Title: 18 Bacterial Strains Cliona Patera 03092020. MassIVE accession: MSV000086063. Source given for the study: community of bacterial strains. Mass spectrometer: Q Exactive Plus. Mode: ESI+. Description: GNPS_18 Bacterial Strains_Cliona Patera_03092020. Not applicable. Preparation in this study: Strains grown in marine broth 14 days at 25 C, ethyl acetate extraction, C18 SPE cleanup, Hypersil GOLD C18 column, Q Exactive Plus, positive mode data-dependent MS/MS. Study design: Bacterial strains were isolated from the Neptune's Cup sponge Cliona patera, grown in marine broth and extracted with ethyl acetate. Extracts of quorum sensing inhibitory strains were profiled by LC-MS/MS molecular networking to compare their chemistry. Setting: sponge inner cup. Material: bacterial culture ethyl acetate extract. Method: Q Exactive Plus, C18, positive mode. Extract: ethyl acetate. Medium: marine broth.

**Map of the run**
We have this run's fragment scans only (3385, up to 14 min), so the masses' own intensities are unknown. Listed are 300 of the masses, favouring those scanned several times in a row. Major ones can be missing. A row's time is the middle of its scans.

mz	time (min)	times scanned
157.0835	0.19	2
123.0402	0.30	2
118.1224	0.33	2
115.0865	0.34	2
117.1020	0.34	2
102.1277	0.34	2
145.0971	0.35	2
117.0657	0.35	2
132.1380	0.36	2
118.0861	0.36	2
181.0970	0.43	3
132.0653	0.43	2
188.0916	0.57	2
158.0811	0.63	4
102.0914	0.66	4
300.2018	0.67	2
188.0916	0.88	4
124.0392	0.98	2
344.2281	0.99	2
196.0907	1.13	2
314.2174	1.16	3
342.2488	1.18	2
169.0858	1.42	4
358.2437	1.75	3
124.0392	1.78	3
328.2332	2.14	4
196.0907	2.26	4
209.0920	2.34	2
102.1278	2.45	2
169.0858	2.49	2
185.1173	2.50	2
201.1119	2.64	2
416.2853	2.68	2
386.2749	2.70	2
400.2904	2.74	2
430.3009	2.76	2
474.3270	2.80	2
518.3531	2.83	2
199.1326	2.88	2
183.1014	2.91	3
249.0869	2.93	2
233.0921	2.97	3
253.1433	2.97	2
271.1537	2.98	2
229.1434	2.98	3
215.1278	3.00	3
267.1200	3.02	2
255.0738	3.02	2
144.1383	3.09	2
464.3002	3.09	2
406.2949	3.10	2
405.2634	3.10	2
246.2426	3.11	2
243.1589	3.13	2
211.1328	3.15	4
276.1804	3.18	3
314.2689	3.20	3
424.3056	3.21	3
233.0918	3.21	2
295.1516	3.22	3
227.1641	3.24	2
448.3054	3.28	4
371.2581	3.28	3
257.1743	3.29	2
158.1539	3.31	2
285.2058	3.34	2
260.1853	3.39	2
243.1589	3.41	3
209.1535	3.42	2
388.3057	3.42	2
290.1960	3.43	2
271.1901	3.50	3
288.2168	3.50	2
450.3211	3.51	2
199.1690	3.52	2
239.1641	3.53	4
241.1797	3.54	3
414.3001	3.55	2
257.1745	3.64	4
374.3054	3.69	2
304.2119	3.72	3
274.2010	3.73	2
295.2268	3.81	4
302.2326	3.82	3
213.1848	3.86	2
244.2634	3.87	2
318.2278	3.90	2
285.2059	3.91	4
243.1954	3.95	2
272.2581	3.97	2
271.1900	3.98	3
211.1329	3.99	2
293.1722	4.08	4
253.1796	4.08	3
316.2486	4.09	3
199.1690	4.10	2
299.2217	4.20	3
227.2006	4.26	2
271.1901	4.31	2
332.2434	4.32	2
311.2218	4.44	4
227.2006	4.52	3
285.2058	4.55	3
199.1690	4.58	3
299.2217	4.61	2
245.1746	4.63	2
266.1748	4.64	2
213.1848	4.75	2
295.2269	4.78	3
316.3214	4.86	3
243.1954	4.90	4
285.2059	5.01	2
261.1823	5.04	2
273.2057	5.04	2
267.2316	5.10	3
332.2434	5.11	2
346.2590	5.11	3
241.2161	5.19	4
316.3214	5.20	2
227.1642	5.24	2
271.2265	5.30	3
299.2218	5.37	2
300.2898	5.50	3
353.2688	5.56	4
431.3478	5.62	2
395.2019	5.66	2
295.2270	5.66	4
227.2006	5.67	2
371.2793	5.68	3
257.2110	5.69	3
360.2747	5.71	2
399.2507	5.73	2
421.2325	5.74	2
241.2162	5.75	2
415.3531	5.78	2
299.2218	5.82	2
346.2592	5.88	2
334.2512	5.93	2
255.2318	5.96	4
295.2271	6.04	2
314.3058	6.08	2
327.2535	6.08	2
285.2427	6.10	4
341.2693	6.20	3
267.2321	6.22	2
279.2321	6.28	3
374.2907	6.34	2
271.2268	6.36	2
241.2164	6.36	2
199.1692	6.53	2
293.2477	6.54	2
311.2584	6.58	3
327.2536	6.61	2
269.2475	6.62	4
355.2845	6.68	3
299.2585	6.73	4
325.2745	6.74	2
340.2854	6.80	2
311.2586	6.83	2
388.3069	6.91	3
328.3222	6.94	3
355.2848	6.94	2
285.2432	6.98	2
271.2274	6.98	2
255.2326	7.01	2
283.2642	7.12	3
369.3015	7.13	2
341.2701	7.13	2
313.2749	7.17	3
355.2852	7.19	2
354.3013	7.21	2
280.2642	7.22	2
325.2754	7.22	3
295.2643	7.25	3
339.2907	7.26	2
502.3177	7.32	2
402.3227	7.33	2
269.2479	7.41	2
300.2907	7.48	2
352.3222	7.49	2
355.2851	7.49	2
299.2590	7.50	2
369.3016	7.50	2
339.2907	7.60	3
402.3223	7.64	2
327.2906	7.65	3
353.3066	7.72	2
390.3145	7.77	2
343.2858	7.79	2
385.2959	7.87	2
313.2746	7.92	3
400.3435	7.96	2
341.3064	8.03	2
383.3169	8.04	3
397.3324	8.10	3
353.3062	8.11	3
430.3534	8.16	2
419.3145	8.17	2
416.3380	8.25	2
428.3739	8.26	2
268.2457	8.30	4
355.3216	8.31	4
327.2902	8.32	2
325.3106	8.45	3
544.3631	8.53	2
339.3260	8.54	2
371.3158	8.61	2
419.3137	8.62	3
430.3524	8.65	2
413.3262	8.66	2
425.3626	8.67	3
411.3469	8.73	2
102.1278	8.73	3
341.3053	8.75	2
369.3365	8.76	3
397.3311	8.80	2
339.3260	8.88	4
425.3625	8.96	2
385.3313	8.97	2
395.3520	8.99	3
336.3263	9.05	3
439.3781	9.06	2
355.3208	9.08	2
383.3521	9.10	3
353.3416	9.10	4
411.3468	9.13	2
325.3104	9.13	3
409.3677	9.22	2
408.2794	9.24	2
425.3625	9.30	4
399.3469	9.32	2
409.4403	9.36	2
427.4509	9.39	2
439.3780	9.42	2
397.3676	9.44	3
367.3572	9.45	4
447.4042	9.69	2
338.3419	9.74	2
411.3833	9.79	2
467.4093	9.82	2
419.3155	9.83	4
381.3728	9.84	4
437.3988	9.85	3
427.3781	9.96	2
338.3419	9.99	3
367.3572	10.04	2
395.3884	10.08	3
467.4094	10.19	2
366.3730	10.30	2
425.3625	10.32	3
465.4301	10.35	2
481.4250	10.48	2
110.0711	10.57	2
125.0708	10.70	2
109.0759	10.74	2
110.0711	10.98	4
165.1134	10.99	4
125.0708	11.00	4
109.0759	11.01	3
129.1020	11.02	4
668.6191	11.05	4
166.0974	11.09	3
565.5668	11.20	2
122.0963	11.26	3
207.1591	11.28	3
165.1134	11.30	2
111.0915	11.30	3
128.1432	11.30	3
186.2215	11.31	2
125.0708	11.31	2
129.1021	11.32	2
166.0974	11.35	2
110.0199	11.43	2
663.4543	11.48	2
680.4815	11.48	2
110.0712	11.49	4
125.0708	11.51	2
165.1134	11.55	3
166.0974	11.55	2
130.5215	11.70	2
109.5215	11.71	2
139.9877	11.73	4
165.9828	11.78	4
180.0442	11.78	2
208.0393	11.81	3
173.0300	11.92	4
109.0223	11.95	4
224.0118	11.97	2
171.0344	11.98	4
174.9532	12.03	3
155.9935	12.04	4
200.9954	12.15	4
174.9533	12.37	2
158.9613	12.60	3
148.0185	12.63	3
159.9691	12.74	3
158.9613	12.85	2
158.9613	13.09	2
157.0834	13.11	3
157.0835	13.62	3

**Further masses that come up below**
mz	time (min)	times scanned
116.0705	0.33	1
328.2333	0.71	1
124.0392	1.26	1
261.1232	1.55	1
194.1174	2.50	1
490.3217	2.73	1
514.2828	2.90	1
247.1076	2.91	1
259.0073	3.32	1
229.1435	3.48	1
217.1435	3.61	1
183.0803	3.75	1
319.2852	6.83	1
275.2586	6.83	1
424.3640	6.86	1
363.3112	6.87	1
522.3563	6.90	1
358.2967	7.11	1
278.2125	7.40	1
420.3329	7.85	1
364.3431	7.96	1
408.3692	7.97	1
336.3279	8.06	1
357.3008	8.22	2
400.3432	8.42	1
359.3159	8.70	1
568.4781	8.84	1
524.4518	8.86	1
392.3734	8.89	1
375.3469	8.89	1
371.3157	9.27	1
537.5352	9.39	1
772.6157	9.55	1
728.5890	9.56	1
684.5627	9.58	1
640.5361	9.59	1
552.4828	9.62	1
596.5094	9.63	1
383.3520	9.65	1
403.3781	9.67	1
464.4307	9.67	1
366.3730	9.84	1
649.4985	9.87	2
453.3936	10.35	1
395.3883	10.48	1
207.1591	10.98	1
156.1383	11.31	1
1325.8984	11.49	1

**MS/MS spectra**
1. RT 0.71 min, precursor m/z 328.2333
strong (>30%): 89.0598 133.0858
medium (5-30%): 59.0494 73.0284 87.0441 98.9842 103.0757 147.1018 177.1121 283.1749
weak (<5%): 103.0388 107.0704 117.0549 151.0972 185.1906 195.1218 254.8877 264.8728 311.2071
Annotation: Tentatively CCOCCOCCOCCOCCOCCOCCO (C14H30O7, [M+NH4]+).
Assigned peaks:
283.1749: C12H27O7+ (loss of C2H7N)
195.1218: C8H19O5+ (loss of C6H15NO2)
177.1121: C8H17O4+
147.1018: C7H15O3+
133.0858: C6H13O3+
107.0704: C4H11O3+
103.0757: C5H11O2+
103.0388: C4H7O3+
89.0598: C4H9O2+
87.0441: C4H7O2+
73.0284: C3H5O2+
59.0494: C3H7O+
Chance of each structure for C14H30O7 [M+NH4]+:
CCOCCOCCOCCOCCOCCOCCO, p=0.59
other, p=0.41

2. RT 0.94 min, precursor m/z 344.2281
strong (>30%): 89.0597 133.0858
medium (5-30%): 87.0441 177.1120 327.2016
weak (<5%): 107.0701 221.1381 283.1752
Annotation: Best structure, with high confidence: heptaethylene glycol, OCCOCCOCCOCCOCCOCCOCCO (C14H30O8, [M+NH4]+). Likely class: Organooxygen compounds.
Assigned peaks:
327.2016: C14H31O8+ (loss of NH3)
177.1120: C8H17O4+ (piece *CCOCCOCCOCCO)
133.0858: C6H13O3+ (piece *CCOCCOCCO)
89.0597: C4H9O2+ (piece *CCOCCO)
87.0441: C4H7O2+
Chance of each structure for C14H30O8 [M+NH4]+:
heptaethylene glycol, OCCOCCOCCOCCOCCOCCOCCO, p=0.96
other, p=0.04

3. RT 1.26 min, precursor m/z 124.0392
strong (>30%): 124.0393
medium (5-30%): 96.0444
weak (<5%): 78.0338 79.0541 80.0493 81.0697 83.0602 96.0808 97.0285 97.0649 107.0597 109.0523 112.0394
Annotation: [M+H]+ of C6H5NO2, probably nicotinic acid, O=C(O)c1cccnc1. Likely class: Pyridines and derivatives.
Assigned peaks:
124.0393: C6H6NO2+ precursor
97.0285: C5H5O2+ (loss of HCN)
96.0444: C5H6NO+ (loss of CO)
80.0493: C5H6N+ (loss of CO2)
78.0338: C5H4N+ (loss of CH2O2)
Chance of each structure for C6H5NO2 [M+H]+:
nicotinic acid, O=C(O)c1cccnc1, p=0.73
Isonicotinic acid, O=C(O)c1ccncc1, p=0.07
1,4-dihydrofuro[3,4-b]pyrrol-6-one, O=C1OCc2cc[nH]c21, p=0.03
other, p=0.17

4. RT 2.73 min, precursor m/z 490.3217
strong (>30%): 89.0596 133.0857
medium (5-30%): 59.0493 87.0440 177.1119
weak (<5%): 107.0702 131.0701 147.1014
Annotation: [M+NH4]+ of C21H44O11, probably COCCOCCOCCOCCOCCOCCOCCOCCOCCOCCO. Likely class: Organooxygen compounds.
Assigned peaks:
177.1119: C8H17O4+
133.0857: C6H13O3+
89.0596: C4H9O2+
87.0440: C4H7O2+
59.0493: C3H7O+
Chance of each structure for C21H44O11 [M+NH4]+:
COCCOCCOCCOCCOCCOCCOCCOCCOCCOCCO, p=0.72
other, p=0.28

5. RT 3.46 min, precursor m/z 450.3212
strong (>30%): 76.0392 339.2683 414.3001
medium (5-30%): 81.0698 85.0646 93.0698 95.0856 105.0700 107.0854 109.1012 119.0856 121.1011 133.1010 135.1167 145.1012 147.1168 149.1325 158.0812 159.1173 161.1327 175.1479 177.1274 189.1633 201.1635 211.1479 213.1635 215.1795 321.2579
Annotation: [M+H]+, C26H43NO5, CC(CCC(=O)NCC(=O)O)C1CCC2C3C(O)CC4CC(O)CCC4(C)C3CCC12C, Glycoursodeoxycholic acid [level 2] Ambiguous: glycodeoxycholic acid (CC(CCC(=O)NCC(=O)O)C1CCC2C3CCC4CC(O)CCC4(C)C3CC(O)C12C) fits too.
Assigned peaks:
414.3001: C26H40NO3+ (loss of 2 H2O)
339.2683: C24H35O+
321.2579: C24H33+
215.1795: C16H23+
213.1635: C16H21+
211.1479: C16H19+
201.1635: C15H21+
189.1633: C14H21+
177.1274: C12H17O+
175.1479: C13H19+
161.1327: C12H17+
159.1173: C12H15+
158.0812: C7H12NO3+
149.1325: C11H17+
147.1168: C11H15+
145.1012: C11H13+
135.1167: C10H15+
133.1010: C10H13+
119.0856: C9H11+
109.1012: C8H13+
107.0854: C8H11+
105.0700: C8H9+
95.0856: C7H11+
93.0698: C7H9+
85.0646: C5H9O+
81.0698: C6H9+
76.0392: C2H6NO2+

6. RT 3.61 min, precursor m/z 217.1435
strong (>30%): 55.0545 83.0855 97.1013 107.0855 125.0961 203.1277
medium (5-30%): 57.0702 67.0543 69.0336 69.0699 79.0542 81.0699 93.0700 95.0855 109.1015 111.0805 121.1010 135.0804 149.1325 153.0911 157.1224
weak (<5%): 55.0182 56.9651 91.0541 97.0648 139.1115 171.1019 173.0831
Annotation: Tentatively Dimethyl azelate, COC(=O)CCCCCCCC(=O)OC (C11H20O4, [M+H]+). Likely class: Fatty Acyls.
Assigned peaks:
203.1277: C10H19O4+ (loss of CH2)
171.1019: C9H15O3+ (loss of C2H6O)
157.1224: C9H17O2+ (loss of C2H4O2)
153.0911: C9H13O2+
139.1115: C9H15O+ (loss of C2H6O3)
135.0804: C9H11O+
125.0961: C8H13O+ (loss of C3H8O3)
111.0805: C7H11O+ (loss of C4H10O3)
109.1015: C8H13+ (loss of C3H8O4)
107.0855: C8H11+
97.1013: C7H13+ (loss of C4H8O4)
95.0855: C7H11+ (loss of C4H10O4)
93.0700: C7H9+
91.0541: C7H7+
83.0855: C6H11+ (loss of C5H10O4)
81.0699: C6H9+ (loss of C5H12O4)
79.0542: C6H7+
69.0699: C5H9+ (loss of C6H12O4)
69.0336: C4H5O+ (loss of C7H16O3)
67.0543: C5H7+ (loss of C6H14O4)
57.0702: C4H9+ (loss of C7H12O4)
55.0545: C4H7+ (loss of C7H14O4)
55.0182: C3H3O+ (loss of C8H18O3)
Chance of each structure for C11H20O4 [M+H]+:
Dimethyl azelate, COC(=O)CCCCCCCC(=O)OC, p=0.69
10-Methoxy-10-oxodecanoic acid, COC(=O)CCCCCCCCC(=O)O, p=0.04
other, p=0.27

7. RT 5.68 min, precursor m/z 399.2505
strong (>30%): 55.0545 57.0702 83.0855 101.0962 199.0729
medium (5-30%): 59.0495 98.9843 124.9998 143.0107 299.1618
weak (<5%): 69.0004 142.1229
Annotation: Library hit: Tri(butoxyethyl)phosphate; C18H39O7P; [M+H]+; CCCCOCCOP(=O)(OCCOCCCC)OCCOCCCC. Isomers are not excluded.
Assigned peaks:
299.1618: C12H28O6P+ (loss of C6H12O)
199.0729: C6H16O5P+
143.0107: C2H8O5P+
124.9998: C2H6O4P+
101.0962: C6H13O+
98.9843: H4O4P+
83.0855: C6H11+
59.0495: C3H7O+
57.0702: C4H9+
55.0545: C4H7+

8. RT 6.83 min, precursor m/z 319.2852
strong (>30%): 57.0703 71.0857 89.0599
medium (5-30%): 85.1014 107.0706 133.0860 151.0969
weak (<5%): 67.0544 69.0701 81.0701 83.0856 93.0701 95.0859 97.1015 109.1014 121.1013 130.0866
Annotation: Level 2: Triethylene Glycol Monododecyl Ether | C18H38O4 | [M+H]+ | CCCCCCCCCCCCOCCOCCOCCO Chain, branch and double-bond positions are not determined.
Assigned peaks:
151.0969: C6H15O4+ (loss of C12H24)
107.0706: C4H11O3+
97.1015: C7H13+
85.1014: C6H13+
71.0857: C5H11+
57.0703: C4H9+

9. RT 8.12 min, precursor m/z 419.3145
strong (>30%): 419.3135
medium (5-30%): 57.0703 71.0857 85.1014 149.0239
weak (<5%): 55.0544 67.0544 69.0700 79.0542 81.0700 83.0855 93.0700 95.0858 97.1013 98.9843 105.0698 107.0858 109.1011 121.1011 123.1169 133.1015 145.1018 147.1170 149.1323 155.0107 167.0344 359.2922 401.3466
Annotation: Tentatively Diisononyl phthalate, CC(C)CCCCCCOC(=O)c1ccccc1C(=O)OCCCCCCC(C)C or a related isomer (C26H42O4, [M+H]+). This scan alone may not settle the call.
Assigned peaks:
419.3135: C26H43O4+ precursor
167.0344: C8H7O4+
149.1323: C11H17+
149.0239: C8H5O3+
147.1170: C11H15+
145.1018: C11H13+
133.1015: C10H13+
123.1169: C9H15+
109.1011: C8H13+
107.0858: C8H11+
105.0698: C8H9+
97.1013: C7H13+
95.0858: C7H11+
93.0700: C7H9+
85.1014: C6H13+
83.0855: C6H11+
81.0700: C6H9+
79.0542: C6H7+
71.0857: C5H11+
69.0700: C5H9+
67.0544: C5H7+
57.0703: C4H9+
55.0544: C4H7+

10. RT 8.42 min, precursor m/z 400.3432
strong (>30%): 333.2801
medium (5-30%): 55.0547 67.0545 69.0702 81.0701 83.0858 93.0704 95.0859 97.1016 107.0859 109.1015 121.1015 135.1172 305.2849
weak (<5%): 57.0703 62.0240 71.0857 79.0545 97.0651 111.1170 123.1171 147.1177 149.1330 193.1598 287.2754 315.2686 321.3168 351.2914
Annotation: Tentatively the lipid FA 22:2;O2 methyl ester (C23H42O4, [M+NH4]+).
Assigned peaks:
333.2801: C22H37O2+
321.3168: C22H41O+ (loss of CH5NO3)
305.2849: C21H37O+
135.1172: C10H15+
123.1171: C9H15+
109.1015: C8H13+
107.0859: C8H11+
97.1016: C7H13+
95.0859: C7H11+
93.0704: C7H9+
83.0858: C6H11+
81.0701: C6H9+
69.0702: C5H9+
67.0545: C5H7+
57.0703: C4H9+
55.0547: C4H7+

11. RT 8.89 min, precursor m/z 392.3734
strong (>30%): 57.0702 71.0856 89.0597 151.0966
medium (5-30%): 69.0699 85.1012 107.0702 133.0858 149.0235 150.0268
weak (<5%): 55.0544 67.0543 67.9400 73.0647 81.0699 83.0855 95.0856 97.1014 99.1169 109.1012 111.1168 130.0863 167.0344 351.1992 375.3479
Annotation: Tentatively 2-[2-(2-hexadecoxyethoxy)ethoxy]ethanol, CCCCCCCCCCCCCCCCOCCOCCOCCO or a related isomer (C22H46O4, [M+NH4]+).
Assigned peaks:
151.0966: C6H15O4+
107.0702: C4H11O3+
95.0856: C7H11+
85.1012: C6H13+
81.0699: C6H9+
71.0856: C5H11+
69.0699: C5H9+
57.0702: C4H9+

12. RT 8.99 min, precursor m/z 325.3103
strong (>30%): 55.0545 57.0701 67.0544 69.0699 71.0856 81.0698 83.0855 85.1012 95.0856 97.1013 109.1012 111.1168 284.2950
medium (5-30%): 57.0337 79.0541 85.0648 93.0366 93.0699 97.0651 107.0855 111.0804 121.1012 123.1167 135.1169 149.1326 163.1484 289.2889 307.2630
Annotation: Likely the lipid FA 21:1 (C21H40O2, [M+H]+).
Assigned peaks:
289.2889: C21H37+ (loss of 2 H2O)
163.1484: C12H19+
149.1326: C11H17+
135.1169: C10H15+
123.1167: C9H15+
111.1168: C8H15+
111.0804: C7H11O+
109.1012: C8H13+
107.0855: C8H11+
97.1013: C7H13+
97.0651: C6H9O+
95.0856: C7H11+
93.0699: C7H9+
85.1012: C6H13+
85.0648: C5H9O+
83.0855: C6H11+
81.0698: C6H9+
79.0541: C6H7+
71.0856: C5H11+
69.0699: C5H9+
67.0544: C5H7+
57.0701: C4H9+
57.0337: C3H5O+
55.0545: C4H7+

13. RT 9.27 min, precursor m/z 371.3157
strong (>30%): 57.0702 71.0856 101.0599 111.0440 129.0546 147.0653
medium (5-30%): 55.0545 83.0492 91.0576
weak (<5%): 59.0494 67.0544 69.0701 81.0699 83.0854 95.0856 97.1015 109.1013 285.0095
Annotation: [M+H]+ of Di(2-ethylhexyl) adipate (C22H42O4); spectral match. CCCCC(CC)COC(=O)CCCCC(=O)OCC(CC)CCCC.
Assigned peaks:
147.0653: C6H11O4+
129.0546: C6H9O3+
111.0440: C6H7O2+
101.0599: C5H9O2+
83.0492: C5H7O+
71.0856: C5H11+
57.0702: C4H9+ (piece *CCCC)
55.0545: C4H7+

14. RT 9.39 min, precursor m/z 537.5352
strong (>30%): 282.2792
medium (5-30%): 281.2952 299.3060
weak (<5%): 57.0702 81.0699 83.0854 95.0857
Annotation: Likely N-[2-(hexadecanoylamino)ethyl]hexadecanamide, CCCCCCCCCCCCCCCC(=O)NCCNC(=O)CCCCCCCCCCCCCCC or a close isomer (C34H68N2O2, [M+H]+). Likely class: Fatty Acyls.
Assigned peaks:
299.3060: C18H39N2O+
282.2792: C18H36NO+
281.2952: C18H37N2+

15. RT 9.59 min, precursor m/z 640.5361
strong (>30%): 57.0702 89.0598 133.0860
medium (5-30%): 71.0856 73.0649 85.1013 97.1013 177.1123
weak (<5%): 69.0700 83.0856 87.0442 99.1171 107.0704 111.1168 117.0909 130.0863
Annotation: Tentatively CCCCCCCCCCCCCCCCCCOCCOCCOCCOCCOCCOCCOCCOCCO or a related isomer (C34H70O9, [M+NH4]+). Likely class: Organooxygen compounds.
Assigned peaks:
97.1013: C7H13+
87.0442: C4H7O2+
85.1013: C6H13+
83.0856: C6H11+
73.0649: C4H9O+
71.0856: C5H11+
69.0700: C5H9+
57.0702: C4H9+

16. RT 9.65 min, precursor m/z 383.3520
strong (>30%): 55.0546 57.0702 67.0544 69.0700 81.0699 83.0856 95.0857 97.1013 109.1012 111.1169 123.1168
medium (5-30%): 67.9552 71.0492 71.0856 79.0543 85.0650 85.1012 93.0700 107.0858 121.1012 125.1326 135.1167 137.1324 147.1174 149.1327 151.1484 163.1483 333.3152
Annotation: Tentatively the lipid FA 24:1;O (C24H46O3, [M+H]+).
Assigned peaks:
333.3152: C23H41O+
163.1483: C12H19+
151.1484: C11H19+
149.1327: C11H17+
147.1174: C11H15+
137.1324: C10H17+
135.1167: C10H15+
125.1326: C9H17+
123.1168: C9H15+
111.1169: C8H15+
109.1012: C8H13+
107.0858: C8H11+
97.1013: C7H13+
95.0857: C7H11+
93.0700: C7H9+
85.1012: C6H13+
85.0650: C5H9O+
83.0856: C6H11+
81.0699: C6H9+
79.0543: C6H7+
71.0856: C5H11+
71.0492: C4H7O+
69.0700: C5H9+
67.0544: C5H7+
57.0702: C4H9+
55.0546: C4H7+

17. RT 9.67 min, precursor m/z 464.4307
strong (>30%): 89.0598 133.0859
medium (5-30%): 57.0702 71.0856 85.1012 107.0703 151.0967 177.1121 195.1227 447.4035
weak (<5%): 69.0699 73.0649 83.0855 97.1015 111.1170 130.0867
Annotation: Tentatively 2-[2-[2-(2-octadecoxyethoxy)ethoxy]ethoxy]ethanol, CCCCCCCCCCCCCCCCCCOCCOCCOCCOCCO or a related isomer (C26H54O5, [M+NH4]+). Likely class: Organooxygen compounds.
Assigned peaks:
447.4035: C26H55O5+ (loss of NH3)
195.1227: C8H19O5+
151.0967: C6H15O4+
107.0703: C4H11O3+
97.1015: C7H13+
85.1012: C6H13+
71.0856: C5H11+
57.0702: C4H9+

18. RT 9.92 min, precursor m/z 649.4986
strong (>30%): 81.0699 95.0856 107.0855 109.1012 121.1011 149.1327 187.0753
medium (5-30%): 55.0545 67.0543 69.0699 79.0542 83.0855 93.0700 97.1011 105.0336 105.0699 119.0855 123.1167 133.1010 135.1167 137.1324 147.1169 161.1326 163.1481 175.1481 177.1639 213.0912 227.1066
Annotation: Tentatively menaquinone-7, CC(C)=CCCC(C)=CCCC(C)=CCCC(C)=CCCC(C)=CCCC(C)=CCCC(C)=CCC1=C(C)C(=O)c2ccccc2C1=O or a related isomer (C46H64O2, [M+H]+).
Assigned peaks:
227.1066: C15H15O2+
213.0912: C14H13O2+
187.0753: C12H11O2+
177.1639: C13H21+
175.1481: C13H19+
163.1481: C12H19+
161.1326: C12H17+
149.1327: C11H17+
147.1169: C11H15+
137.1324: C10H17+
135.1167: C10H15+
133.1010: C10H13+
123.1167: C9H15+
119.0855: C9H11+
109.1012: C8H13+
107.0855: C8H11+
105.0699: C8H9+
105.0336: C7H5O+
97.1011: C7H13+
95.0856: C7H11+
93.0700: C7H9+
83.0855: C6H11+
81.0699: C6H9+
79.0542: C6H7+
69.0699: C5H9+
67.0543: C5H7+
55.0545: C4H7+
Chance of each structure for C46H64O2 [M+H]+:
menaquinone-7, CC(C)=CCCC(C)=CCCC(C)=CCCC(C)=CCCC(C)=CCCC(C)=CCCC(C)=CCC1=C(C)C(=O)c2ccccc2C1=O, p=0.42
CC=C(CCC=C(C)CCC=C(C)CCC=C(C)CCC=C(C)CCC=C(C)CCC=C(C)C)CC1=C(C)C(=O)c2ccccc2C1=O, p=0.05
CC(C)=CCCC(C)=CCCC(C)=CCCC(C)=CC(CC=C(C)CCC=C(C)CCC=C(C)C)C1=C(C)C(=O)c2ccccc2C1=O, p=0.05
other, p=0.48

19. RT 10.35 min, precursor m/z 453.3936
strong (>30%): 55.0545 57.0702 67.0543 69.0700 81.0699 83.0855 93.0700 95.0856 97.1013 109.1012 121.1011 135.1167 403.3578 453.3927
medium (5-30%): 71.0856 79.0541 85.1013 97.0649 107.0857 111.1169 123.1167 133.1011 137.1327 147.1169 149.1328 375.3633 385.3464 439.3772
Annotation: Tentatively the lipid FA 27:2;O2 methyl ester (C28H52O4, [M+H]+).
Assigned peaks:
453.3927: C28H53O4+ precursor
439.3772: C27H51O4+ (loss of CH2)
403.3578: C27H47O2+
385.3464: C27H45O+
375.3633: C26H47O+ (loss of C2H6O3)
149.1328: C11H17+
147.1169: C11H15+
137.1327: C10H17+
135.1167: C10H15+
133.1011: C10H13+
123.1167: C9H15+
111.1169: C8H15+
109.1012: C8H13+
107.0857: C8H11+
97.1013: C7H13+
97.0649: C6H9O+
95.0856: C7H11+
93.0700: C7H9+
85.1013: C6H13+
83.0855: C6H11+
81.0699: C6H9+
79.0541: C6H7+
71.0856: C5H11+
69.0700: C5H9+
67.0543: C5H7+
57.0702: C4H9+
55.0545: C4H7+

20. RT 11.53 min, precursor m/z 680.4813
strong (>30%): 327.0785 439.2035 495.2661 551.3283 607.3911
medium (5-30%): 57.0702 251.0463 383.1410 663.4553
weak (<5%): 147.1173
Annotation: Tentatively Tris(2,4-di-tert-butylphenyl)phosphate, CC(C)(C)c1ccc(OP(=O)(Oc2ccc(C(C)(C)C)cc2C(C)(C)C)Oc2ccc(C(C)(C)C)cc2C(C)(C)C)c(C(C)(C)C)c1 (C42H63O4P, [M+NH4]+). Likely class: Organic phosphoric acids and derivatives.
Assigned peaks:
663.4553: C42H64O4P+ (loss of NH3)
607.3911: C38H56O4P+ (loss of C4H11N)
551.3283: C34H48O4P+ (loss of C8H19N)
495.2661: C30H40O4P+ (loss of C12H27N)
439.2035: C26H32O4P+
383.1410: C22H24O4P+
327.0785: C18H16O4P+
251.0463: C12H12O4P+
57.0702: C4H9+
Chance of each structure for C42H63O4P [M+NH4]+:
Tris(2,4-di-tert-butylphenyl)phosphate, CC(C)(C)c1ccc(OP(=O)(Oc2ccc(C(C)(C)C)cc2C(C)(C)C)Oc2ccc(C(C)(C)C)cc2C(C)(C)C)c(C(C)(C)C)c1, p=0.69
other, p=0.31

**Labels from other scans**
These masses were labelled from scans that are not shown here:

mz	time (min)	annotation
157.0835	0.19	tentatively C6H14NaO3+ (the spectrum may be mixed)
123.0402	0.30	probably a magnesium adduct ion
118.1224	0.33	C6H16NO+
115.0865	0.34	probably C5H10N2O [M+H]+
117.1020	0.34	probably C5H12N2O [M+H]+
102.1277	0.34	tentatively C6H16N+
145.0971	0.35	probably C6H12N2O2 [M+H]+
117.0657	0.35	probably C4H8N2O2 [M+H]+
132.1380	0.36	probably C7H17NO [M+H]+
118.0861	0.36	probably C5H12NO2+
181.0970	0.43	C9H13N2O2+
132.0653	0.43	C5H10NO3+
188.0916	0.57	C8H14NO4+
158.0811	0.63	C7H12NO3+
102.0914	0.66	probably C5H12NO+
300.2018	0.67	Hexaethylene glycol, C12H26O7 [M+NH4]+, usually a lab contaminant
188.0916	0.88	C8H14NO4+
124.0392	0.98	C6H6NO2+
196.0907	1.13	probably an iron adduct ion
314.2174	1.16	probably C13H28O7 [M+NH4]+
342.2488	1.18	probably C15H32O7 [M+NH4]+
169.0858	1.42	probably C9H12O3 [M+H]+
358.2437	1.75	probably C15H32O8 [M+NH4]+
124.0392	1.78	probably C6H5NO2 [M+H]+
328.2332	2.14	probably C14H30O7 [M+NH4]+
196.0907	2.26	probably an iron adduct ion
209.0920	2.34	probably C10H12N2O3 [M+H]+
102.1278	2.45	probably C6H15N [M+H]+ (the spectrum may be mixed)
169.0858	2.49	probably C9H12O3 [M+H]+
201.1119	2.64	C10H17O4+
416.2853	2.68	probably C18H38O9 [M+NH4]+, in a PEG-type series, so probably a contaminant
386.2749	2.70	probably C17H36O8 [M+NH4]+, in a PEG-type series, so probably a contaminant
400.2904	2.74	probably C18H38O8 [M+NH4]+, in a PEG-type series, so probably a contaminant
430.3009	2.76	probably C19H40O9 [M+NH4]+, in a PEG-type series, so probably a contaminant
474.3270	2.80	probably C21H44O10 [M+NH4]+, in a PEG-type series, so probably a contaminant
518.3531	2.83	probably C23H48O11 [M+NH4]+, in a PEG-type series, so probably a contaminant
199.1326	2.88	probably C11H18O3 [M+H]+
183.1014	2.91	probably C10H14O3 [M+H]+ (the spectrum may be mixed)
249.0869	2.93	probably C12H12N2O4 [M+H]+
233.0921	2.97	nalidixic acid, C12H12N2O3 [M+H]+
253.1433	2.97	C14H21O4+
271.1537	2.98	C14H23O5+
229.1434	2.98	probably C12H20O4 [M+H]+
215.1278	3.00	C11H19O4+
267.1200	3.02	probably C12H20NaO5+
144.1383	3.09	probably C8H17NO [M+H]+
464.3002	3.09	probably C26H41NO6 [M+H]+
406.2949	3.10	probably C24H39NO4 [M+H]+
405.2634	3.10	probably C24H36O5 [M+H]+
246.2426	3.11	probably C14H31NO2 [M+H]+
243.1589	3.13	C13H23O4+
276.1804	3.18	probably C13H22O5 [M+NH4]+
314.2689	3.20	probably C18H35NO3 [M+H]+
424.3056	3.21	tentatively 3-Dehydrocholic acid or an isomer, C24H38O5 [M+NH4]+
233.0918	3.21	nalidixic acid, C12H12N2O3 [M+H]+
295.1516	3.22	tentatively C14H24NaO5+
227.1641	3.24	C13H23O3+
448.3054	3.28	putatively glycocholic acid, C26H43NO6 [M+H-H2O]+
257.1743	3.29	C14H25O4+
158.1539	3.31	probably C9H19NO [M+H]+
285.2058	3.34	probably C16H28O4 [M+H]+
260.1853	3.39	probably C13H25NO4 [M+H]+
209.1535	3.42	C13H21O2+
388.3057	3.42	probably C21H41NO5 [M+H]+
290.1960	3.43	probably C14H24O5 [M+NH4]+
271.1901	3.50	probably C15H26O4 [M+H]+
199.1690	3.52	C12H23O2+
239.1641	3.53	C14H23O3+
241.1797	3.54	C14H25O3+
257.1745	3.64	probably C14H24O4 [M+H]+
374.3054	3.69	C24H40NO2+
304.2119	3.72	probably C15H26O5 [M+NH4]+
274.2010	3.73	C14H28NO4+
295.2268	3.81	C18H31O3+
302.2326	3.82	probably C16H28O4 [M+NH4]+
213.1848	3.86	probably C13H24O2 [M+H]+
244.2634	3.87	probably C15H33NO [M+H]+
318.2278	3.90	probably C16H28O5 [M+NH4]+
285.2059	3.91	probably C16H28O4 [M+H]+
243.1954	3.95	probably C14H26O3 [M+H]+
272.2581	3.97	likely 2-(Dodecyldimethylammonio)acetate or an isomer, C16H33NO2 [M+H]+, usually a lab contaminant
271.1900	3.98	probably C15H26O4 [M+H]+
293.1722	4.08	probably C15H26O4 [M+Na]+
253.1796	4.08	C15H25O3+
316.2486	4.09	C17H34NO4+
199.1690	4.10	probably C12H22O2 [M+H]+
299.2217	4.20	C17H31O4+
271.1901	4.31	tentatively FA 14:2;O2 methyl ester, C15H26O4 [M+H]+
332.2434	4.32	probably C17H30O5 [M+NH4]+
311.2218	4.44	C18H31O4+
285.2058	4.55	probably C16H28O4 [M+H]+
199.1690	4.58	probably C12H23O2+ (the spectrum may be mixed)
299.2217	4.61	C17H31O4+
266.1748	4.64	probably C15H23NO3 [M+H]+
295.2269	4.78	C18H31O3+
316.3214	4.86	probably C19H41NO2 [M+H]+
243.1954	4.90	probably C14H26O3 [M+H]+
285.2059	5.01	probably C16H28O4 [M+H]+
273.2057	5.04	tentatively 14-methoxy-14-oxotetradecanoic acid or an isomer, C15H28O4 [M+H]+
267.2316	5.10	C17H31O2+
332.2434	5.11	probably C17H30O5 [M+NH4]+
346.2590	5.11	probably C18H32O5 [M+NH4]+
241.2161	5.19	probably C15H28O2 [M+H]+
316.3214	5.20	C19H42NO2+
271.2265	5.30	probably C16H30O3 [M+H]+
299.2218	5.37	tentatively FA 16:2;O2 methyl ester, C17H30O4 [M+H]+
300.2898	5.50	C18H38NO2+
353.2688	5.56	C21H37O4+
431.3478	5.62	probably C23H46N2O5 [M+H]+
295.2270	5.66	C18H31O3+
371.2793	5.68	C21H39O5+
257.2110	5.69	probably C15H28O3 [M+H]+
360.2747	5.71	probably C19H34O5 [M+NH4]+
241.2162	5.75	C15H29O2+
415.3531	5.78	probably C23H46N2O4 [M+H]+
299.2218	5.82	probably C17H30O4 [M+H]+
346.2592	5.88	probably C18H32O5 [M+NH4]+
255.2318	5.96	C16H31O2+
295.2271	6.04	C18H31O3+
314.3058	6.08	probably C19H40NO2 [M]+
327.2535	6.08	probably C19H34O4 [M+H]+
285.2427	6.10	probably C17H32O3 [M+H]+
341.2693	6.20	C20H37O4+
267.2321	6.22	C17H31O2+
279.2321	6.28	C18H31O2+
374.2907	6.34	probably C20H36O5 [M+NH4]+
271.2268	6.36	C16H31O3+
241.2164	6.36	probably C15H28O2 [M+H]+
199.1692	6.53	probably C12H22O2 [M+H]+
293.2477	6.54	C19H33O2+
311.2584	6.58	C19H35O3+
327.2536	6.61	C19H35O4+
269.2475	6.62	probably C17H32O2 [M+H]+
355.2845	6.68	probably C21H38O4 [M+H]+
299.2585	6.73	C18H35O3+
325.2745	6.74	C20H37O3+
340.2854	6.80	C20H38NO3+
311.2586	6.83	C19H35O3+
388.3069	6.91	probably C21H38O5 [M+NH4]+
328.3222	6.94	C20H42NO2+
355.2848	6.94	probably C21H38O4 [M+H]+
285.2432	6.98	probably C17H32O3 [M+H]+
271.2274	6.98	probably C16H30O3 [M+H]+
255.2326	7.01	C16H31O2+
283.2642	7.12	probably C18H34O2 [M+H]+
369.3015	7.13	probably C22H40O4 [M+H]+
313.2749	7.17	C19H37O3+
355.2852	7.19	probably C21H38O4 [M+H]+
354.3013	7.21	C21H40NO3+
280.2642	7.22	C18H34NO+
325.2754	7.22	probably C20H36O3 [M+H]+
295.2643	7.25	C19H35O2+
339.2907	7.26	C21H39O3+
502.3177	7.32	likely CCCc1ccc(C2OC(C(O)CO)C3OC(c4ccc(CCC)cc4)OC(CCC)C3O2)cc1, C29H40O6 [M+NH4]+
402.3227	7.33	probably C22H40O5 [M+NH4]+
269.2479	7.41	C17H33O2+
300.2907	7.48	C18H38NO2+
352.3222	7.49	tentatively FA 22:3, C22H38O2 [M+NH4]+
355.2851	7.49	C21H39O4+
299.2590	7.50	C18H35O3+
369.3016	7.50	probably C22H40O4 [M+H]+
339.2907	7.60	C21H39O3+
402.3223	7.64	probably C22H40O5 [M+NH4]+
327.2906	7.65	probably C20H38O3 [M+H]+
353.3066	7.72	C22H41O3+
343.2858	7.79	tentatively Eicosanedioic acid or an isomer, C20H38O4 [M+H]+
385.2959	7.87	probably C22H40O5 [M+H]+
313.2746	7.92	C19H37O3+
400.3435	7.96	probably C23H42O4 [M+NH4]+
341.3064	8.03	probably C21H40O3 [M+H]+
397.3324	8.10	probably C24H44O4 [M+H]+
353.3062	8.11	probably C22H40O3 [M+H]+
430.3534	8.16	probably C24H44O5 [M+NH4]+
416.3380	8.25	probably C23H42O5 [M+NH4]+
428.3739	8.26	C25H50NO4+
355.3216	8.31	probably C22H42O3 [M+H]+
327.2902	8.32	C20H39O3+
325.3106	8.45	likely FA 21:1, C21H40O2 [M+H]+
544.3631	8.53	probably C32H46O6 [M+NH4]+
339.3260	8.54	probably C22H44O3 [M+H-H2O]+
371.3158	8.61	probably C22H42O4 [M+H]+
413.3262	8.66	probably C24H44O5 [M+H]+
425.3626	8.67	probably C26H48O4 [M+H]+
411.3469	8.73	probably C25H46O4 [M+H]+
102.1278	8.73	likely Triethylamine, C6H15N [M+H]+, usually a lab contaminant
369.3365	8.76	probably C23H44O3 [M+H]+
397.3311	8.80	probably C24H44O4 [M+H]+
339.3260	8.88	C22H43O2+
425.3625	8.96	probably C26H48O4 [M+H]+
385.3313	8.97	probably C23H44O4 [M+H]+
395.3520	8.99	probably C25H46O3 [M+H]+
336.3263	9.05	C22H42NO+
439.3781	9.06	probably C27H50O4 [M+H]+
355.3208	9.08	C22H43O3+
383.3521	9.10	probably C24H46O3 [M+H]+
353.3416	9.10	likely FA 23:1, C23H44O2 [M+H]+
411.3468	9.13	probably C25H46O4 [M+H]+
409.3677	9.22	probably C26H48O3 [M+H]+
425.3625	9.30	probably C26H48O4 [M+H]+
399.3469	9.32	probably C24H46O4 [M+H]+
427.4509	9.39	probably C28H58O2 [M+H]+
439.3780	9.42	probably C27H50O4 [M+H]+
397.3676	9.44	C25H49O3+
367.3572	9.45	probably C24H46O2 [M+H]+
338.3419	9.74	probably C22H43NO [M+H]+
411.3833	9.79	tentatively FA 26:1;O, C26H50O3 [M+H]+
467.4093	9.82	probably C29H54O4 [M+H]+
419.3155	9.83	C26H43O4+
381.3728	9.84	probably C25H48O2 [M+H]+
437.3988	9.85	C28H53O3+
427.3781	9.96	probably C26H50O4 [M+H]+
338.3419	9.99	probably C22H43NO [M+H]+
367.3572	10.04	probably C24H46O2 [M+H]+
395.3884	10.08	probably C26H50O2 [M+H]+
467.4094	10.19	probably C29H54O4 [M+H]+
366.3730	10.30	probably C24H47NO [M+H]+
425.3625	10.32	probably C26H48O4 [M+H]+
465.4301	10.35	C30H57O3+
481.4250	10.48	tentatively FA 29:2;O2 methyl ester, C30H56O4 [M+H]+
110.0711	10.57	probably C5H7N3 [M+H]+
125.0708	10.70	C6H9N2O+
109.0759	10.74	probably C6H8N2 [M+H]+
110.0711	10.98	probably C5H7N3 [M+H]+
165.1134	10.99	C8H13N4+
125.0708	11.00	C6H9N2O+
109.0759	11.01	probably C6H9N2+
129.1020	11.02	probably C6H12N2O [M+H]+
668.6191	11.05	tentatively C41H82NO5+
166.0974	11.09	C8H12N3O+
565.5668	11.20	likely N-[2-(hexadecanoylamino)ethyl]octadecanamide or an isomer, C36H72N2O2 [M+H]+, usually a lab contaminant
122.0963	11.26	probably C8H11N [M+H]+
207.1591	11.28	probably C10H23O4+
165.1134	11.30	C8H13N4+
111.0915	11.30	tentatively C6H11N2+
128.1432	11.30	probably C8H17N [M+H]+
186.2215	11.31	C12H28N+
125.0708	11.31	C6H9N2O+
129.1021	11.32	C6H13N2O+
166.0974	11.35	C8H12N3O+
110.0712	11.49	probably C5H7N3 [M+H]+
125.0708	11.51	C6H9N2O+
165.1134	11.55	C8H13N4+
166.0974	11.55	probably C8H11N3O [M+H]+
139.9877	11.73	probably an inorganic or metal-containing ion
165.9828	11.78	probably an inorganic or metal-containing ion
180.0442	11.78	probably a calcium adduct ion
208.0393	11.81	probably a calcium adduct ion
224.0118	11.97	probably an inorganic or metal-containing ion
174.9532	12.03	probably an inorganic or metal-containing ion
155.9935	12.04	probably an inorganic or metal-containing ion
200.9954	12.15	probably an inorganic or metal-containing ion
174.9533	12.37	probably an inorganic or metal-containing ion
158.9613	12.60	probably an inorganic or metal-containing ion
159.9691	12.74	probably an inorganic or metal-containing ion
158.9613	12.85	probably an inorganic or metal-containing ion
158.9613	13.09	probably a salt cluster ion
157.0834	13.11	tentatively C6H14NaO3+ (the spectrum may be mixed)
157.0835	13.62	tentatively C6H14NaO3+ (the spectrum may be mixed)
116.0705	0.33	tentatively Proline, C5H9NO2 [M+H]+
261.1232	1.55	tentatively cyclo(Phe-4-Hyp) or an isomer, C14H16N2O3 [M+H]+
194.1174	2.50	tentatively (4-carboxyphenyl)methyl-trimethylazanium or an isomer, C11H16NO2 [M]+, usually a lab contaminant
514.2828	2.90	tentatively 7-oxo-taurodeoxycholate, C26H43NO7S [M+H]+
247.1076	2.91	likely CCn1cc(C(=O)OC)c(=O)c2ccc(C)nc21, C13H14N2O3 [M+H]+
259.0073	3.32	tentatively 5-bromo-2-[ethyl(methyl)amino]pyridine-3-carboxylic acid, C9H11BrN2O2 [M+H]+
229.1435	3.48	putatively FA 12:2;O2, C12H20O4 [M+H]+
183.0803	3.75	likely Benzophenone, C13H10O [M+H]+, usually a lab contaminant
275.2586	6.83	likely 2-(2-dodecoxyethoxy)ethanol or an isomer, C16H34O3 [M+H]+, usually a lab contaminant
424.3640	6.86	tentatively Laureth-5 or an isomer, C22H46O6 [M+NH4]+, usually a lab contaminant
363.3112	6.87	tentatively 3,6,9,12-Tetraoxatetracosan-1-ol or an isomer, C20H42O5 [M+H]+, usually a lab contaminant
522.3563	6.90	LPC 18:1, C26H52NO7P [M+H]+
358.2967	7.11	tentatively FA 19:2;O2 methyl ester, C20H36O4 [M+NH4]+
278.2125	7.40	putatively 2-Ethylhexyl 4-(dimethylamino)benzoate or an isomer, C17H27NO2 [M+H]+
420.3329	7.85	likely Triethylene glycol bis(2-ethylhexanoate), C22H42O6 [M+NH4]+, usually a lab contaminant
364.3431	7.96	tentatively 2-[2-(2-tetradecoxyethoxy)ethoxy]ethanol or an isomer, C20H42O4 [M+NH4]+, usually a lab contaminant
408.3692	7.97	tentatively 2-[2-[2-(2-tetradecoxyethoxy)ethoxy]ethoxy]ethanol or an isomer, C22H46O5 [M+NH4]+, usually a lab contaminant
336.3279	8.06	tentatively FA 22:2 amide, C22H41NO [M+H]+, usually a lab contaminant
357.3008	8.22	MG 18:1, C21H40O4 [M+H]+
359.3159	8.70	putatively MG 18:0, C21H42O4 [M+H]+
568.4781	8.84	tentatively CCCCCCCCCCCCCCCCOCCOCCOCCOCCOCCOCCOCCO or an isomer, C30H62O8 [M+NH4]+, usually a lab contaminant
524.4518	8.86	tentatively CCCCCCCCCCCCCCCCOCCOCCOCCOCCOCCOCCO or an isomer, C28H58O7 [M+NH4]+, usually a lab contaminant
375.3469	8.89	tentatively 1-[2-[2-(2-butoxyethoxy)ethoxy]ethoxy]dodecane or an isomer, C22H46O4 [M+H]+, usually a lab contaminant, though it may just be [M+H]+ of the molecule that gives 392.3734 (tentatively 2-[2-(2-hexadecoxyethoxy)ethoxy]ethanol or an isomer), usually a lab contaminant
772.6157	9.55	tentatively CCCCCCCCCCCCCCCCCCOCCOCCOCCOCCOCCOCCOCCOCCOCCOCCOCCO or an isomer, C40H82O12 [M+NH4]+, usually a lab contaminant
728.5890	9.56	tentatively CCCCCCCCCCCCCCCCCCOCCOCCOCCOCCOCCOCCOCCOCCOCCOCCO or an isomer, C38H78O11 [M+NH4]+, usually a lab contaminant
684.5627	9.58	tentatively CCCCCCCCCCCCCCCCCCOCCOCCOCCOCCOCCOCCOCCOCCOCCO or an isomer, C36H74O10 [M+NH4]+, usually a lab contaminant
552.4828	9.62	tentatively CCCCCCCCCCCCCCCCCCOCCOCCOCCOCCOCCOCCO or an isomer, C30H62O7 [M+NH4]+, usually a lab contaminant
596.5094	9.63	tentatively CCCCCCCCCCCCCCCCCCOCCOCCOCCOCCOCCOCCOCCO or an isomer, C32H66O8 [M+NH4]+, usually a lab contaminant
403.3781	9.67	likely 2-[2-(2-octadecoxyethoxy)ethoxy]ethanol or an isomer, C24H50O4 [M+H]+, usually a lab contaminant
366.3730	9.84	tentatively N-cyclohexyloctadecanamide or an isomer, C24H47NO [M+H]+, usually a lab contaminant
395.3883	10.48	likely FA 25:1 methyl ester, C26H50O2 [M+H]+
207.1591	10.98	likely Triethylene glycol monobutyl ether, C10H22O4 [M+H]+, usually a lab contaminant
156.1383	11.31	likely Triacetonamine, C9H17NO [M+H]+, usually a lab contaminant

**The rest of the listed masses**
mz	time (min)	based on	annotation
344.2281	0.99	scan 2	heptaethylene glycol, C14H30O8 [M+NH4]+, usually a lab contaminant
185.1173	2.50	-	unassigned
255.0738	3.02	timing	probably [M+Na]+ of the molecule that gives 233.0921 (nalidixic acid)
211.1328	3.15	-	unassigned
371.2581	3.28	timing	probably [M+H-2H2O]+ of the molecule that gives 424.3056 (tentatively 3-Dehydrocholic acid or an isomer)
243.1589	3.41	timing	probably [M+H-NH3]+ of the molecule that gives 260.1853 (C13H25NO4)
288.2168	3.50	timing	probably [M+NH4]+ of the molecule that gives 271.1901 (C15H26O4)
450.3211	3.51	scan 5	putatively Glycoursodeoxycholic acid or an isomer, C26H43NO5 [M+H]+
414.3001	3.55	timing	probably [M+H-2H2O]+ of the molecule that gives 450.3211 (putatively Glycoursodeoxycholic acid or an isomer)
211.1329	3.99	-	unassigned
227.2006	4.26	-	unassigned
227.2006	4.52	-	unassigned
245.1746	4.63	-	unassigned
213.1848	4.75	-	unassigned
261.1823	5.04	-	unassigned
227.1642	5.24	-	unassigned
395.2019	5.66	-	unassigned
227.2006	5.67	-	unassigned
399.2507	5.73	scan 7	putatively Tri(butoxyethyl)phosphate, C18H39O7P [M+H]+, usually a lab contaminant
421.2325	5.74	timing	probably [M+Na]+ of the molecule that gives 399.2507 (putatively Tri(butoxyethyl)phosphate), usually a lab contaminant
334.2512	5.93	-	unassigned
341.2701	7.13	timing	probably [M+H]+ of the molecule that gives 358.2967 (tentatively FA 19:2;O2 methyl ester)
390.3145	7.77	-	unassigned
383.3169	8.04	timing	probably [M+H]+ of the molecule that gives 400.3435 (C23H42O4)
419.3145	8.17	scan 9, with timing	tentatively Diisononyl phthalate or an isomer, C26H42O4 [M+H]+, usually a lab contaminant, though it may just be [M+Na]+ of the molecule that gives 397.3324 (C24H44O4)
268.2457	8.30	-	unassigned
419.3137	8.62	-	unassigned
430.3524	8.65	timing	probably [M+NH4]+ of the molecule that gives 413.3262 (C24H44O5)
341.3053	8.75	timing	probably [M+H-H2O]+ of the molecule that gives 359.3159 (putatively MG 18:0)
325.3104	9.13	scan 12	likely FA 21:1, C21H40O2 [M+H]+
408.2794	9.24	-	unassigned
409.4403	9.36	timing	probably [M+H-H2O]+ of the molecule that gives 427.4509 (C28H58O2)
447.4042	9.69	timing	probably [M+H]+ of the molecule that gives 464.4307 (C26H54O5), usually a lab contaminant
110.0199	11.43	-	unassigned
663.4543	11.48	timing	probably [M+H]+ of the molecule that gives 680.4815 (tentatively Tris(2,4-di-tert-butylphenyl)phosphate), usually a lab contaminant
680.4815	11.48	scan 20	tentatively Tris(2,4-di-tert-butylphenyl)phosphate, C42H63O4P [M+NH4]+, usually a lab contaminant
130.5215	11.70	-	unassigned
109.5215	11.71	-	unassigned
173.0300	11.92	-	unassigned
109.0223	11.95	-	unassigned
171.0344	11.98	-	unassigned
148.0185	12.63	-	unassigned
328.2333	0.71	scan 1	tentatively CCOCCOCCOCCOCCOCCOCCO, C14H30O7 [M+NH4]+, usually a lab contaminant
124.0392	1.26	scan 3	likely nicotinic acid, C6H5NO2 [M+H]+
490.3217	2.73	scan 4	likely COCCOCCOCCOCCOCCOCCOCCOCCOCCOCCO, C21H44O11 [M+NH4]+, usually a lab contaminant
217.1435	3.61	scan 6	tentatively Dimethyl azelate, C11H20O4 [M+H]+
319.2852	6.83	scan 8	putatively Triethylene Glycol Monododecyl Ether or an isomer, C18H38O4 [M+H]+, usually a lab contaminant
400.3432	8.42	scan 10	tentatively FA 22:2;O2 methyl ester, C23H42O4 [M+NH4]+
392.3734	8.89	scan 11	tentatively 2-[2-(2-hexadecoxyethoxy)ethoxy]ethanol or an isomer, C22H46O4 [M+NH4]+, usually a lab contaminant
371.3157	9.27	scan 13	putatively Di(2-ethylhexyl) adipate, C22H42O4 [M+H]+, usually a lab contaminant
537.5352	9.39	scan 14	likely N-[2-(hexadecanoylamino)ethyl]hexadecanamide or an isomer, C34H68N2O2 [M+H]+, usually a lab contaminant
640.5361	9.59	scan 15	tentatively CCCCCCCCCCCCCCCCCCOCCOCCOCCOCCOCCOCCOCCOCCO or an isomer, C34H70O9 [M+NH4]+, usually a lab contaminant
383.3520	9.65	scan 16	tentatively FA 24:1;O, C24H46O3 [M+H]+
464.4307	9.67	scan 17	tentatively 2-[2-[2-(2-octadecoxyethoxy)ethoxy]ethoxy]ethanol or an isomer, C26H54O5 [M+NH4]+, usually a lab contaminant
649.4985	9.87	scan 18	tentatively menaquinone-7 or an isomer, C46H64O2 [M+H]+
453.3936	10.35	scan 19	tentatively FA 27:2;O2 methyl ester, C28H52O4 [M+H]+
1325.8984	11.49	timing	probably [2M+H]+ of the molecule that gives 680.4815 (tentatively Tris(2,4-di-tert-butylphenyl)phosphate), usually a lab contaminant

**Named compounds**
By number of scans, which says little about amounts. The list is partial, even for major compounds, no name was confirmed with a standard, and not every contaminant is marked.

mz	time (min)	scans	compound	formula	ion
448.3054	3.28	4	putatively glycocholic acid	C26H43NO6	[M+H-H2O]+
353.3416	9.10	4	likely FA 23:1	C23H44O2	[M+H]+
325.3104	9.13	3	likely FA 21:1	C21H40O2	[M+H]+
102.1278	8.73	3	likely Triethylamine, usually a lab contaminant	C6H15N	[M+H]+
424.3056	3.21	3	tentatively 3-Dehydrocholic acid or an isomer	C24H38O5	[M+NH4]+
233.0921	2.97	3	nalidixic acid	C12H12N2O3	[M+H]+
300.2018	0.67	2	Hexaethylene glycol, usually a lab contaminant	C12H26O7	[M+NH4]+
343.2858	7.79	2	tentatively Eicosanedioic acid or an isomer	C20H38O4	[M+H]+
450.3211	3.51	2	putatively Glycoursodeoxycholic acid or an isomer	C26H43NO5	[M+H]+
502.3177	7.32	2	likely CCCc1ccc(C2OC(C(O)CO)C3OC(c4ccc(CCC)cc4)OC(CCC)C3O2)cc1	C29H40O6	[M+NH4]+
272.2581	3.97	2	likely 2-(Dodecyldimethylammonio)acetate or an isomer, usually a lab contaminant	C16H33NO2	[M+H]+
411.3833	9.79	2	tentatively FA 26:1;O	C26H50O3	[M+H]+
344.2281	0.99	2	heptaethylene glycol, usually a lab contaminant	C14H30O8	[M+NH4]+
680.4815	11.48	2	tentatively Tris(2,4-di-tert-butylphenyl)phosphate, usually a lab contaminant	C42H63O4P	[M+NH4]+
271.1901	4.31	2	tentatively FA 14:2;O2 methyl ester	C15H26O4	[M+H]+
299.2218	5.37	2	tentatively FA 16:2;O2 methyl ester	C17H30O4	[M+H]+
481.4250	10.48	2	tentatively FA 29:2;O2 methyl ester	C30H56O4	[M+H]+
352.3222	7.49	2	tentatively FA 22:3	C22H38O2	[M+NH4]+
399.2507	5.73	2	putatively Tri(butoxyethyl)phosphate, usually a lab contaminant	C18H39O7P	[M+H]+
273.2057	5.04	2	tentatively 14-methoxy-14-oxotetradecanoic acid or an isomer	C15H28O4	[M+H]+
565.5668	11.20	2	likely N-[2-(hexadecanoylamino)ethyl]octadecanamide or an isomer, usually a lab contaminant	C36H72N2O2	[M+H]+
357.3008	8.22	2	MG 18:1	C21H40O4	[M+H]+
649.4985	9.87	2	tentatively menaquinone-7 or an isomer	C46H64O2	[M+H]+
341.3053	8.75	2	putatively MG 18:0	C21H42O4	probably [M+H-H2O]+
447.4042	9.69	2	tentatively 2-[2-[2-(2-octadecoxyethoxy)ethoxy]ethoxy]ethanol or an isomer, usually a lab contaminant	C26H54O5	probably [M+H]+
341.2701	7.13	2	tentatively FA 19:2;O2 methyl ester	C20H36O4	probably [M+H]+
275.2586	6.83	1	likely 2-(2-dodecoxyethoxy)ethanol or an isomer, usually a lab contaminant	C16H34O3	[M+H]+
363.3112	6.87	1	tentatively 3,6,9,12-Tetraoxatetracosan-1-ol or an isomer, usually a lab contaminant	C20H42O5	[M+H]+
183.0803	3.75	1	likely Benzophenone, usually a lab contaminant	C13H10O	[M+H]+
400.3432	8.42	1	tentatively FA 22:2;O2 methyl ester	C23H42O4	[M+NH4]+
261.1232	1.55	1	tentatively cyclo(Phe-4-Hyp) or an isomer	C14H16N2O3	[M+H]+
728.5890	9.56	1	tentatively CCCCCCCCCCCCCCCCCCOCCOCCOCCOCCOCCOCCOCCOCCOCCOCCO or an isomer, usually a lab contaminant	C38H78O11	[M+NH4]+
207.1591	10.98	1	likely Triethylene glycol monobutyl ether, usually a lab contaminant	C10H22O4	[M+H]+
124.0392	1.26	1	likely nicotinic acid	C6H5NO2	[M+H]+
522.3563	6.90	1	LPC 18:1	C26H52NO7P	[M+H]+
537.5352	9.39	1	likely N-[2-(hexadecanoylamino)ethyl]hexadecanamide or an isomer, usually a lab contaminant	C34H68N2O2	[M+H]+
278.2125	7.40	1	putatively 2-Ethylhexyl 4-(dimethylamino)benzoate or an isomer	C17H27NO2	[M+H]+
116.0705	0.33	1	tentatively Proline	C5H9NO2	[M+H]+
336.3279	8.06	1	tentatively FA 22:2 amide, usually a lab contaminant	C22H41NO	[M+H]+
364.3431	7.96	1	tentatively 2-[2-(2-tetradecoxyethoxy)ethoxy]ethanol or an isomer, usually a lab contaminant	C20H42O4	[M+NH4]+
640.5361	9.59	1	tentatively CCCCCCCCCCCCCCCCCCOCCOCCOCCOCCOCCOCCOCCOCCO or an isomer, usually a lab contaminant	C34H70O9	[M+NH4]+
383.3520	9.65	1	tentatively FA 24:1;O	C24H46O3	[M+H]+
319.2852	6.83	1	putatively Triethylene Glycol Monododecyl Ether or an isomer, usually a lab contaminant	C18H38O4	[M+H]+
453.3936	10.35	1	tentatively FA 27:2;O2 methyl ester	C28H52O4	[M+H]+
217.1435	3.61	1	tentatively Dimethyl azelate	C11H20O4	[M+H]+
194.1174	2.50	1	tentatively (4-carboxyphenyl)methyl-trimethylazanium or an isomer, usually a lab contaminant	C11H16NO2	[M]+
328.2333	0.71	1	tentatively CCOCCOCCOCCOCCOCCOCCO, usually a lab contaminant	C14H30O7	[M+NH4]+
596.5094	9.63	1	tentatively CCCCCCCCCCCCCCCCCCOCCOCCOCCOCCOCCOCCOCCO or an isomer, usually a lab contaminant	C32H66O8	[M+NH4]+
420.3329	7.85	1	likely Triethylene glycol bis(2-ethylhexanoate), usually a lab contaminant	C22H42O6	[M+NH4]+
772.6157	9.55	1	tentatively CCCCCCCCCCCCCCCCCCOCCOCCOCCOCCOCCOCCOCCOCCOCCOCCOCCO or an isomer, usually a lab contaminant	C40H82O12	[M+NH4]+
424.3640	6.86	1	tentatively Laureth-5 or an isomer, usually a lab contaminant	C22H46O6	[M+NH4]+
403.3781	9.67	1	likely 2-[2-(2-octadecoxyethoxy)ethoxy]ethanol or an isomer, usually a lab contaminant	C24H50O4	[M+H]+
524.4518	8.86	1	tentatively CCCCCCCCCCCCCCCCOCCOCCOCCOCCOCCOCCO or an isomer, usually a lab contaminant	C28H58O7	[M+NH4]+
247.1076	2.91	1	likely CCn1cc(C(=O)OC)c(=O)c2ccc(C)nc21	C13H14N2O3	[M+H]+
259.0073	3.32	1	tentatively 5-bromo-2-[ethyl(methyl)amino]pyridine-3-carboxylic acid	C9H11BrN2O2	[M+H]+
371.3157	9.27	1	putatively Di(2-ethylhexyl) adipate, usually a lab contaminant	C22H42O4	[M+H]+
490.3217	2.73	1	likely COCCOCCOCCOCCOCCOCCOCCOCCOCCOCCO, usually a lab contaminant	C21H44O11	[M+NH4]+
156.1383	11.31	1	likely Triacetonamine, usually a lab contaminant	C9H17NO	[M+H]+
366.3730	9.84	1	tentatively N-cyclohexyloctadecanamide or an isomer, usually a lab contaminant	C24H47NO	[M+H]+
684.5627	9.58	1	tentatively CCCCCCCCCCCCCCCCCCOCCOCCOCCOCCOCCOCCOCCOCCOCCO or an isomer, usually a lab contaminant	C36H74O10	[M+NH4]+
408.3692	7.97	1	tentatively 2-[2-[2-(2-tetradecoxyethoxy)ethoxy]ethoxy]ethanol or an isomer, usually a lab contaminant	C22H46O5	[M+NH4]+
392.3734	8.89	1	tentatively 2-[2-(2-hexadecoxyethoxy)ethoxy]ethanol or an isomer, usually a lab contaminant	C22H46O4	[M+NH4]+
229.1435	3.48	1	putatively FA 12:2;O2	C12H20O4	[M+H]+
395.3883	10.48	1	likely FA 25:1 methyl ester	C26H50O2	[M+H]+
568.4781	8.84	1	tentatively CCCCCCCCCCCCCCCCOCCOCCOCCOCCOCCOCCOCCO or an isomer, usually a lab contaminant	C30H62O8	[M+NH4]+
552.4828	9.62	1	tentatively CCCCCCCCCCCCCCCCCCOCCOCCOCCOCCOCCOCCO or an isomer, usually a lab contaminant	C30H62O7	[M+NH4]+
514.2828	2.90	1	tentatively 7-oxo-taurodeoxycholate	C26H43NO7S	[M+H]+